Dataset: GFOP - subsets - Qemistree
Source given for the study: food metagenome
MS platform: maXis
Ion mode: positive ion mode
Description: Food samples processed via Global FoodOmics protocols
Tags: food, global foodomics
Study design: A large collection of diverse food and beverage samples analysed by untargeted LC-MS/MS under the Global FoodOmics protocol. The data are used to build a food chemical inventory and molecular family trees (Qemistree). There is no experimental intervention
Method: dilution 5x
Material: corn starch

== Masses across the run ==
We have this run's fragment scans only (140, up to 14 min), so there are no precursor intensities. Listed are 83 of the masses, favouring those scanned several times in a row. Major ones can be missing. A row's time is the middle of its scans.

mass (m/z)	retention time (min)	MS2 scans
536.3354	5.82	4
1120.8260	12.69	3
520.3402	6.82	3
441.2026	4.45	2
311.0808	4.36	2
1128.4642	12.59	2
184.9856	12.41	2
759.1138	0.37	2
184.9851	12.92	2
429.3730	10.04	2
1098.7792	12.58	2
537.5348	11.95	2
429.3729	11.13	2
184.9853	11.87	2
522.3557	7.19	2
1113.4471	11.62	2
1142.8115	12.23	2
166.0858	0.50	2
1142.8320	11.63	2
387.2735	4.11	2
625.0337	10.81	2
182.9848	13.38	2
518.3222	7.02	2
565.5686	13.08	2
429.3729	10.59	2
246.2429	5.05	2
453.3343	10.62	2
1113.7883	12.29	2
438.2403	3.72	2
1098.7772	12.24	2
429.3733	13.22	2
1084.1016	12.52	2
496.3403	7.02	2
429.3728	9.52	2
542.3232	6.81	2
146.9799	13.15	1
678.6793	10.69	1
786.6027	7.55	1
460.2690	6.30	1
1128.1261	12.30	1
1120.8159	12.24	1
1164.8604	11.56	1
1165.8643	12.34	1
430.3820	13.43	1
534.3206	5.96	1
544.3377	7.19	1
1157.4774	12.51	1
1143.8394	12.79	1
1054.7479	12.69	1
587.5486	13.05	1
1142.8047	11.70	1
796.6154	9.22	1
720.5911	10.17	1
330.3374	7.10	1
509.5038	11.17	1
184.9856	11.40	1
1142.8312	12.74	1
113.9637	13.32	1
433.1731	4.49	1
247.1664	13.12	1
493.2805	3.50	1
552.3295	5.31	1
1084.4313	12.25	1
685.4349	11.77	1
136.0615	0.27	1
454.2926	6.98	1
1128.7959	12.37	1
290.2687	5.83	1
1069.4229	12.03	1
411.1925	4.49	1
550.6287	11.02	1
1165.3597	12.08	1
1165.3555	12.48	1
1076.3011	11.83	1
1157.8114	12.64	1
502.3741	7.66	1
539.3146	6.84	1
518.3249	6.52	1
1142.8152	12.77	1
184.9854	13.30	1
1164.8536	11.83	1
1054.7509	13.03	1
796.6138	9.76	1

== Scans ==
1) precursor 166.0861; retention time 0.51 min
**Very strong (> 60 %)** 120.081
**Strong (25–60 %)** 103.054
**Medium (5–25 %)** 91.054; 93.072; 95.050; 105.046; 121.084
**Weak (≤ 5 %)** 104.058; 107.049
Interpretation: [M+H]+ of Phenylalanine (C9H11NO2); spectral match. NC(Cc1ccccc1)C(=O)O.
Peaks:
  m/z 91.054 C7H7+ benzyl/tropylium
  m/z 103.054 C8H7+ (CH5NO2 lost)
  m/z 107.049 C7H7O+ (C2H5NO lost)
  m/z 120.081 C8H10N+ phenylalanine immonium

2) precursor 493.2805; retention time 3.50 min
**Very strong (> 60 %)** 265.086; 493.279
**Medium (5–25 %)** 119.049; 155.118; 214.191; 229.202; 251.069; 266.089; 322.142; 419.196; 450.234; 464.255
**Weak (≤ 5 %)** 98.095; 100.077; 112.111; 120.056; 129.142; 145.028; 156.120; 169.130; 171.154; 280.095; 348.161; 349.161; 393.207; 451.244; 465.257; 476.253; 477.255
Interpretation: [M+H]+ of C28H36N4O4; a weak lead is O=C1C2c3cc(ccc3OC2c2ccc(O)cc2)C2CC(O)=NCCCN1CCCCNCCCN2 or something close to it. Estimated probability 0.51.
Structure candidates for C28H36N4O4 [M+H]+, most likely first:
  O=C1C2c3cc(ccc3OC2c2ccc(O)cc2)C2CC(O)=NCCCN1CCCCNCCCN2: 35%
  O=C1CC2NCCCNCCCCN(CCCN1)C(=O)C=Cc1ccc(O)c(c1)Oc1ccc2cc1: 12%
  O=C1CC2NCCCNCCCCN(CCCN1)C(=O)C1c3c(cccc32)OC1c1ccc(O)cc1: 11%
  O=C1CC2NCCCCNCCCN(CCCN1)C(=O)C1c3cc2ccc3OC1c1ccc(O)cc1: 6%
  something else: 36%
Peaks:
  m/z 119.049 C8H7O+
  m/z 120.056 C6H6N3+
  m/z 155.118 C8H15N2O+
  m/z 214.191 C11H24N3O+
  m/z 229.202 C11H25N4O+
  m/z 251.069 C16H11O3+
  m/z 265.086 C17H13O3+
  m/z 348.161 C22H22NO3+ (C6H15N3O lost)
  m/z 419.196 C25H27N2O4+ (C3H10N2 lost)
  m/z 464.255 C27H34N3O4+ (CH3N lost)
  m/z 476.253 C28H34N3O4+ (NH3 lost)
  m/z 493.279 C28H37N4O4+ precursor

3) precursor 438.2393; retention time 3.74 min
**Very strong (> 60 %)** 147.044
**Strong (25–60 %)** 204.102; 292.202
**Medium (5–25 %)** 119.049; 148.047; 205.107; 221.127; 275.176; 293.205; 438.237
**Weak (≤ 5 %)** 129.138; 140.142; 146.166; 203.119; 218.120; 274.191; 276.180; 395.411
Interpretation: Level 2: Dicoumaroyl Spermidine | C25H31N3O4 | [M+H]+ | c1cc(C=CC(=O)NCCCNCCCCNC(=O)C=Cc2ccc(O)cc2)ccc1O.
Peaks:
  m/z 119.049 C8H7O+
  m/z 129.138 C7H17N2+
  m/z 147.044 C9H7O2+ coumaroyl acylium
  m/z 203.119 C12H15N2O+
  m/z 204.102 C12H14NO2+
  m/z 274.191 C16H24N3O+ (C9H8O3 lost)
  m/z 275.176 C16H23N2O2+ (C9H9NO2 lost)
  m/z 292.202 C16H26N3O2+ (C9H6O2 lost)
  m/z 438.237 C25H32N3O4+ precursor

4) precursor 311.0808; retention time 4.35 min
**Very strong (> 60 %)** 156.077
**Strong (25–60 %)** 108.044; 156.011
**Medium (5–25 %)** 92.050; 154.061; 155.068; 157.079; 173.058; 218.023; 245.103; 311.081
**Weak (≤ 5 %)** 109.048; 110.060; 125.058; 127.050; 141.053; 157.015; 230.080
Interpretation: Likely Sulfadimethoxine, COc1cc(NS(=O)(=O)c2ccc(N)cc2)nc(OC)n1 (C12H14N4O4S, [M+H]+). Estimated probability 0.79.
Structure candidates for C12H14N4O4S [M+H]+, most likely first:
  Sulfadimethoxine, COc1cc(NS(=O)(=O)c2ccc(N)cc2)nc(OC)n1: 79%
  sulphamoprine, COc1cc(OC)nc(NS(=O)(=O)c2ccc(N)cc2)n1: 9%
  Sulfadoxine, COc1ncnc(NS(=O)(=O)c2ccc(N)cc2)c1OC: 5%
  something else: 7%
Peaks:
  m/z 92.050 C6H6N+
  m/z 108.044 C6H6NO+
  m/z 154.061 C6H8N3O2+ (C6H7NO2S lost)
  m/z 156.011 C6H6NO2S+ (C6H9N3O2 lost)
  m/z 156.077 C6H10N3O2+ (C6H5NO2S lost)
  m/z 218.023 C6H8N3O4S+ (C6H7N lost)
  m/z 245.103 C12H13N4O2+ (H2O2S lost)
  m/z 311.081 C12H15N4O4S+ precursor

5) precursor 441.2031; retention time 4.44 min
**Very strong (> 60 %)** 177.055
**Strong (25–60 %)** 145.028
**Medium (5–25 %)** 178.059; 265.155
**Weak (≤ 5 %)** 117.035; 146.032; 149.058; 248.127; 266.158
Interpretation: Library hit: Diferuloyl putrescine; C24H28N2O6; [M+H]+; COc1cc(C=CC(=O)NCCCCNC(=O)C=Cc2ccc(O)c(OC)c2)ccc1O.
Peaks:
  m/z 145.028 C9H5O2+
  m/z 177.055 C10H9O3+ feruloyl acylium
  m/z 248.127 C14H18NO3+ (C10H11NO3 lost)
  m/z 265.155 C14H21N2O3+ (C10H8O3 lost)

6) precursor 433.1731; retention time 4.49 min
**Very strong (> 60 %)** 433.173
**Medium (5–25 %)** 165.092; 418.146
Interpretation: [M+Na]+ of C23H26N2O5; best candidate, uncertain: COc1cc(C=CC(=O)NCCCCNC(=O)C=Cc2ccc(O)cc2)ccc1O. Another ion of the same compound would help confirm this. Estimated probability 0.69.
Peaks:
  m/z 165.092 C10H13O2+
  m/z 433.173 C23H26N2NaO5+ precursor

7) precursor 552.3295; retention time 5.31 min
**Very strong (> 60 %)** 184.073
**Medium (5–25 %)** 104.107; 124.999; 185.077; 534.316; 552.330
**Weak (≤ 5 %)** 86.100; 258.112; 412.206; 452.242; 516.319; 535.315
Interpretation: Tentatively the lipid LPC 18:2;O2 (C26H50NO9P, [M+H]+). Estimated probability 0.89.
Peaks:
  m/z 104.107 C5H14NO+
  m/z 124.999 C2H6O4P+
  m/z 184.073 C5H15NO4P+
  m/z 534.316 C26H49NO8P+ (H2O lost)
  m/z 552.330 C26H51NO9P+ precursor

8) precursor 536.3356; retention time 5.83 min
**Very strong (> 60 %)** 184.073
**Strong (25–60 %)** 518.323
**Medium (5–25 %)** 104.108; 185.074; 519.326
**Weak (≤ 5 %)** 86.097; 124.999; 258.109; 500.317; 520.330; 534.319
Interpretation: C26H51NO8P+; most likely C26H50NO8P as [M+H]+. No structure assigned. Estimated probability 0.81. Likely class: Glycerophospholipids.
Peaks:
  m/z 104.108 C5H14NO+
  m/z 124.999 C2H6O4P+
  m/z 184.073 C5H15NO4P+
  m/z 518.323 C26H49NO7P+ (H2O lost)

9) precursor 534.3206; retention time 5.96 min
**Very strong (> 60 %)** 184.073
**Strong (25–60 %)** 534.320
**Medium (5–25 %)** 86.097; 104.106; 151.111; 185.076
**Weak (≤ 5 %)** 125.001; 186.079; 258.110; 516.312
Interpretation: Likely the lipid PC 18:2 (C26H48NO8P, [M+H]+). Estimated probability 0.87.
Peaks:
  m/z 86.097 C5H12N+
  m/z 125.001 C2H6O4P+
  m/z 184.073 C5H15NO4P+
  m/z 534.320 C26H49NO8P+ precursor

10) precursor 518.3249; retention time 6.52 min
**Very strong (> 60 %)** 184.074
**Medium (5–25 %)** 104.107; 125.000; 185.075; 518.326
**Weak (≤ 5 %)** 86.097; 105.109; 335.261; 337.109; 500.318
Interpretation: Level 3: LPC 18:3 | C26H48NO7P | [M+H]+.
Peaks:
  m/z 104.107 C5H14NO+
  m/z 125.000 C2H6O4P+
  m/z 184.074 C5H15NO4P+
  m/z 518.326 C26H49NO7P+ precursor

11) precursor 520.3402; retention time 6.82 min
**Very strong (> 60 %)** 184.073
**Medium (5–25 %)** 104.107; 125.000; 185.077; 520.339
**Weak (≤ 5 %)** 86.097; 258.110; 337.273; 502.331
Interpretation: Lipid: LPC 18:2 (C26H50NO7P, [M+H]+).
Peaks:
  m/z 104.107 C5H14NO+
  m/z 125.000 C2H6O4P+
  m/z 184.073 C5H15NO4P+
  m/z 520.339 C26H51NO7P+ precursor

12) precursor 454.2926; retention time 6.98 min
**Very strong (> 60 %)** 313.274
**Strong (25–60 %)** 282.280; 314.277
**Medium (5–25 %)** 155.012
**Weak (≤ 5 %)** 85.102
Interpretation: Fragments are those of a lysophosphatidylethanolamine. Mass fits LPE 16:0, C21H44NO7P, as [M+H]+.
Peaks:
  m/z 282.280 C18H36NO+ (C3H9O6P lost)
  m/z 313.274 C19H37O3+ (C2H8NO4P lost)

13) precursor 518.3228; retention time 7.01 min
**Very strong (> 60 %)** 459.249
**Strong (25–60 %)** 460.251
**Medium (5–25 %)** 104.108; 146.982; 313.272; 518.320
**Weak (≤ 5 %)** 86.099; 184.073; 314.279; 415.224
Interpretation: Tentative: LPC 16:0 (C24H50NO7P, [M+Na]+).
Peaks:
  m/z 104.108 C5H14NO+
  m/z 146.982 C2H5NaO4P+
  m/z 313.272 C19H37O3+
  m/z 459.249 C21H41NaO7P+ (C3H9N lost)
  m/z 518.320 C24H50NNaO7P+ precursor

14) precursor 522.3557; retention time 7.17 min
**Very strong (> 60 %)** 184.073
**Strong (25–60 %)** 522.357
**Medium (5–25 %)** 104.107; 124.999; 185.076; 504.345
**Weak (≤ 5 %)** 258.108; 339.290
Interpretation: Fragments are those of a lysophosphatidylcholine. Mass fits LPC 18:1, C26H52NO7P, as [M+H]+.
Peaks:
  m/z 104.107 C5H14NO+
  m/z 124.999 C2H6O4P+
  m/z 184.073 C5H15NO4P+
  m/z 339.290 C21H39O3+ (C5H14NO4P lost)
  m/z 504.345 C26H51NO6P+ (H2O lost)
  m/z 522.357 C26H53NO7P+ precursor

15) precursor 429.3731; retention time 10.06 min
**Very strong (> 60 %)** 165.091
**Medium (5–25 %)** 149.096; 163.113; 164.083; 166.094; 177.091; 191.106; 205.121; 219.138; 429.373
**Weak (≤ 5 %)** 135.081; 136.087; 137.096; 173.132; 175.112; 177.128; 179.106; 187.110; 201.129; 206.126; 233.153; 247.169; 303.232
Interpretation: C29H49O2+; most likely C29H48O2 as [M+H]+. No structure assigned. Estimated probability 0.74.
Peaks:
  m/z 137.096 C9H13O+
  m/z 149.096 C10H13O+
  m/z 163.113 C11H15O+
  m/z 164.083 C10H12O2+•
  m/z 165.091 C10H13O2+
  m/z 177.091 C11H13O2+
  m/z 191.106 C12H15O2+
  m/z 205.121 C13H17O2+
  m/z 219.138 C14H19O2+
  m/z 429.373 C29H49O2+ precursor

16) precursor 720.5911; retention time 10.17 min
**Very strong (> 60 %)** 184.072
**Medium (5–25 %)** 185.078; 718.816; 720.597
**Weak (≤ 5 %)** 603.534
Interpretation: Likely the lipid PC O-32:0 (C40H82NO7P, [M+H]+). Estimated probability 0.87.
Peaks:
  m/z 184.072 C5H15NO4P+
  m/z 603.534 C39H71O4+
  m/z 720.597 C40H83NO7P+ precursor

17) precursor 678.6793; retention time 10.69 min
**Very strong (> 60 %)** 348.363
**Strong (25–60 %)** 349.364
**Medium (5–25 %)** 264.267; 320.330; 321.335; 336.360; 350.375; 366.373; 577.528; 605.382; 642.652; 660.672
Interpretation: Likely the lipid Cer 44:1;O2 (C44H87NO3, [M+H]+). Estimated probability 0.72.
Peaks:
  m/z 264.267 C18H34N+
  m/z 320.330 C22H42N+
  m/z 348.363 C24H46N+
  m/z 366.373 C24H48NO+
  m/z 642.652 C44H84NO+ (2 H2O lost)

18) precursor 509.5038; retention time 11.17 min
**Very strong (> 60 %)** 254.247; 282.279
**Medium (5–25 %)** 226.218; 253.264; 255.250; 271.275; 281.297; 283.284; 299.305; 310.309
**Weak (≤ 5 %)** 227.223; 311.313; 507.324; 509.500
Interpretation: [M+H]+ of C32H64N2O2; a weak lead is N-[2-(tetradecanoylamino)ethyl]hexadecanamide, CCCCCCCCCCCCCCCC(=O)NCCNC(=O)CCCCCCCCCCCCC or something close to it. Estimated probability 0.50.
Peaks:
  m/z 226.218 C14H28NO+
  m/z 253.264 C16H33N2+
  m/z 254.247 C16H32NO+
  m/z 271.275 C16H35N2O+
  m/z 281.297 C18H37N2+
  m/z 282.279 C18H36NO+
  m/z 299.305 C18H39N2O+
  m/z 310.309 C20H40NO+ (C12H25NO lost)
  m/z 509.500 C32H65N2O2+ precursor

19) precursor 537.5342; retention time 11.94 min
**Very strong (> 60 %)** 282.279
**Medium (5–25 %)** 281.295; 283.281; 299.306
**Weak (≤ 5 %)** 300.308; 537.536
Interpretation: [M+H]+ of C34H68N2O2; a weak lead is N-[2-(hexadecanoylamino)ethyl]hexadecanamide, CCCCCCCCCCCCCCCC(=O)NCCNC(=O)CCCCCCCCCCCCCCC or something close to it. Estimated probability 0.68. Likely class: Fatty Acyls.
Peaks:
  m/z 281.295 C18H37N2+
  m/z 282.279 C18H36NO+
  m/z 299.306 C18H39N2O+
  m/z 537.536 C34H69N2O2+ precursor

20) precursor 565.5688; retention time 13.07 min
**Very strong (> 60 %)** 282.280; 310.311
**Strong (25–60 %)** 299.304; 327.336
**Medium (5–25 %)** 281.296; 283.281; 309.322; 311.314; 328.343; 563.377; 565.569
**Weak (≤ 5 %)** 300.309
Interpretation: [M+H]+ of C36H72N2O2; a weak lead is N-[2-(hexadecanoylamino)ethyl]octadecanamide, CCCCCCCCCCCCCCCCCC(=O)NCCNC(=O)CCCCCCCCCCCCCCC or something close to it. Estimated probability 0.64.
Peaks:
  m/z 281.296 C18H37N2+
  m/z 282.280 C18H36NO+
  m/z 299.304 C18H39N2O+
  m/z 310.311 C20H40NO+
  m/z 327.336 C20H43N2O+
  m/z 565.569 C36H73N2O2+ precursor

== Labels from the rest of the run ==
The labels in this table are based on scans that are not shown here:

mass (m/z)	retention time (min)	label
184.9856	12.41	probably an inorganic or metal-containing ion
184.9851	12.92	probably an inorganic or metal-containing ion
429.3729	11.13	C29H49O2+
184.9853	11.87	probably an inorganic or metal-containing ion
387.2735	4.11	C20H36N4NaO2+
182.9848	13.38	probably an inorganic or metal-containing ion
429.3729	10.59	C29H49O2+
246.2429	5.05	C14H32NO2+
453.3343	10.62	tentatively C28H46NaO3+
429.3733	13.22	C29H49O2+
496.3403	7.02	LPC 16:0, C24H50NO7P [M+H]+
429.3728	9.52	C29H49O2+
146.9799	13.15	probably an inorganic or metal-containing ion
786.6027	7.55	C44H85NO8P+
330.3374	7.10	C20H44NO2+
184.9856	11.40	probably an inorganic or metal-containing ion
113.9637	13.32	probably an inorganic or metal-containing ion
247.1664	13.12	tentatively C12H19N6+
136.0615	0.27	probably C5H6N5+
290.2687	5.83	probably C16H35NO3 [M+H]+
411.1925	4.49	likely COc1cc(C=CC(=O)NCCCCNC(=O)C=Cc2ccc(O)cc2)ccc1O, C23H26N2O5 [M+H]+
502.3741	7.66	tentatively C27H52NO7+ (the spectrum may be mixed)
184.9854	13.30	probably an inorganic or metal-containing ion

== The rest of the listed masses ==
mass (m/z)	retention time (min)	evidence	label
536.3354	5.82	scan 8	probably C26H50NO8P [M+H]+
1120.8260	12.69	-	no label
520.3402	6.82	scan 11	LPC 18:2, C26H50NO7P [M+H]+
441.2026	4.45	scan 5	putatively Diferuloyl putrescine, C24H28N2O6 [M+H]+
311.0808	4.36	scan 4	likely Sulfadimethoxine, C12H14N4O4S [M+H]+, often an added standard
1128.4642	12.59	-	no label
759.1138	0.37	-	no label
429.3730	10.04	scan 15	probably C29H48O2 [M+H]+
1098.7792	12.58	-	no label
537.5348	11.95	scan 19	tentatively N-[2-(hexadecanoylamino)ethyl]hexadecanamide or an isomer, C34H68N2O2 [M+H]+, usually a lab contaminant
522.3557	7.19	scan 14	LPC 18:1, C26H52NO7P [M+H]+
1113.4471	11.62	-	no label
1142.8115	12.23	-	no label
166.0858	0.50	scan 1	putatively Phenylalanine, C9H11NO2 [M+H]+
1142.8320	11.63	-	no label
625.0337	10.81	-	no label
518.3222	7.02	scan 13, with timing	probably [M+Na]+ of the molecule that gives 496.3403 (LPC 16:0)
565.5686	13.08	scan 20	tentatively N-[2-(hexadecanoylamino)ethyl]octadecanamide or an isomer, C36H72N2O2 [M+H]+, usually a lab contaminant
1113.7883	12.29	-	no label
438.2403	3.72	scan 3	putatively Dicoumaroyl Spermidine, C25H31N3O4 [M+H]+
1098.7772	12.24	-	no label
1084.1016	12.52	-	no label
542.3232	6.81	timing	probably [M+Na]+ of the molecule that gives 520.3402 (LPC 18:2)
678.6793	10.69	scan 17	likely Cer 44:1;O2, C44H87NO3 [M+H]+
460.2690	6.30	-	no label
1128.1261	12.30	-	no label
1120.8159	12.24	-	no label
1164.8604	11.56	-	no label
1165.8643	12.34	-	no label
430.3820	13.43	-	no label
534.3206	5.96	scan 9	likely PC 18:2, C26H48NO8P [M+H]+
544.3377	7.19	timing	probably [M+Na]+ of the molecule that gives 522.3557 (LPC 18:1)
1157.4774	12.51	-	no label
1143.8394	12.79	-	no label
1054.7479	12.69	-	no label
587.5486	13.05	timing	probably [M+Na]+ of the molecule that gives 565.5686 (tentatively N-[2-(hexadecanoylamino)ethyl]octadecanamide or an isomer), usually a lab contaminant
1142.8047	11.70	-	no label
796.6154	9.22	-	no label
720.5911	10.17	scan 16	likely PC O-32:0, C40H82NO7P [M+H]+
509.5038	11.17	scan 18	tentatively N-[2-(tetradecanoylamino)ethyl]hexadecanamide or an isomer, C32H64N2O2 [M+H]+, usually a lab contaminant
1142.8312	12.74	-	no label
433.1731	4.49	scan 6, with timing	probably [M+Na]+ of the molecule that gives 411.1925 (C23H26N2O5)
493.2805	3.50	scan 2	tentatively O=C1C2c3cc(ccc3OC2c2ccc(O)cc2)C2CC(O)=NCCCN1CCCCNCCCN2 or an isomer, C28H36N4O4 [M+H]+
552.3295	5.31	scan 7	tentatively LPC 18:2;O2, C26H50NO9P [M+H]+
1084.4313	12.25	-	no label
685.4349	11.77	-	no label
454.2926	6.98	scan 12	LPE 16:0, C21H44NO7P [M+H]+
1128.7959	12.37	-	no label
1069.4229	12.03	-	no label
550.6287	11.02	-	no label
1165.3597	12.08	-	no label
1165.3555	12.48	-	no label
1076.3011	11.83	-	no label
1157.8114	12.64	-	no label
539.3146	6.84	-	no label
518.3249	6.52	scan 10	LPC 18:3, C26H48NO7P [M+H]+
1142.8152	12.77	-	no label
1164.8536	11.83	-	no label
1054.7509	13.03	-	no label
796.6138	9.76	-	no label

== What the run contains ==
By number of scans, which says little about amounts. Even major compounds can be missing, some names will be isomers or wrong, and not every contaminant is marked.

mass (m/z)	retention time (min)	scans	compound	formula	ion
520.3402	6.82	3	LPC 18:2	C26H50NO7P	[M+H]+
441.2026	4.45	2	putatively Diferuloyl putrescine	C24H28N2O6	[M+H]+
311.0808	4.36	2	likely Sulfadimethoxine, often an added standard	C12H14N4O4S	[M+H]+
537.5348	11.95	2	tentatively N-[2-(hexadecanoylamino)ethyl]hexadecanamide or an isomer, usually a lab contaminant	C34H68N2O2	[M+H]+
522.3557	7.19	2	LPC 18:1	C26H52NO7P	[M+H]+
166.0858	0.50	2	putatively Phenylalanine	C9H11NO2	[M+H]+
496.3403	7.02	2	LPC 16:0	C24H50NO7P	[M+H]+
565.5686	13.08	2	tentatively N-[2-(hexadecanoylamino)ethyl]octadecanamide or an isomer, usually a lab contaminant	C36H72N2O2	[M+H]+
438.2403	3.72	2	putatively Dicoumaroyl Spermidine	C25H31N3O4	[M+H]+
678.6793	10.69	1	likely Cer 44:1;O2	C44H87NO3	[M+H]+
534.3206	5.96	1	likely PC 18:2	C26H48NO8P	[M+H]+
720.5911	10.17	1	likely PC O-32:0	C40H82NO7P	[M+H]+
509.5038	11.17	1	tentatively N-[2-(tetradecanoylamino)ethyl]hexadecanamide or an isomer, usually a lab contaminant	C32H64N2O2	[M+H]+
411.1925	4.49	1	likely COc1cc(C=CC(=O)NCCCCNC(=O)C=Cc2ccc(O)cc2)ccc1O	C23H26N2O5	[M+H]+
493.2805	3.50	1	tentatively O=C1C2c3cc(ccc3OC2c2ccc(O)cc2)C2CC(O)=NCCCN1CCCCNCCCN2 or an isomer	C28H36N4O4	[M+H]+
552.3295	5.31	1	tentatively LPC 18:2;O2	C26H50NO9P	[M+H]+
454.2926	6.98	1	LPE 16:0	C21H44NO7P	[M+H]+
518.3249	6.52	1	LPC 18:3	C26H48NO7P	[M+H]+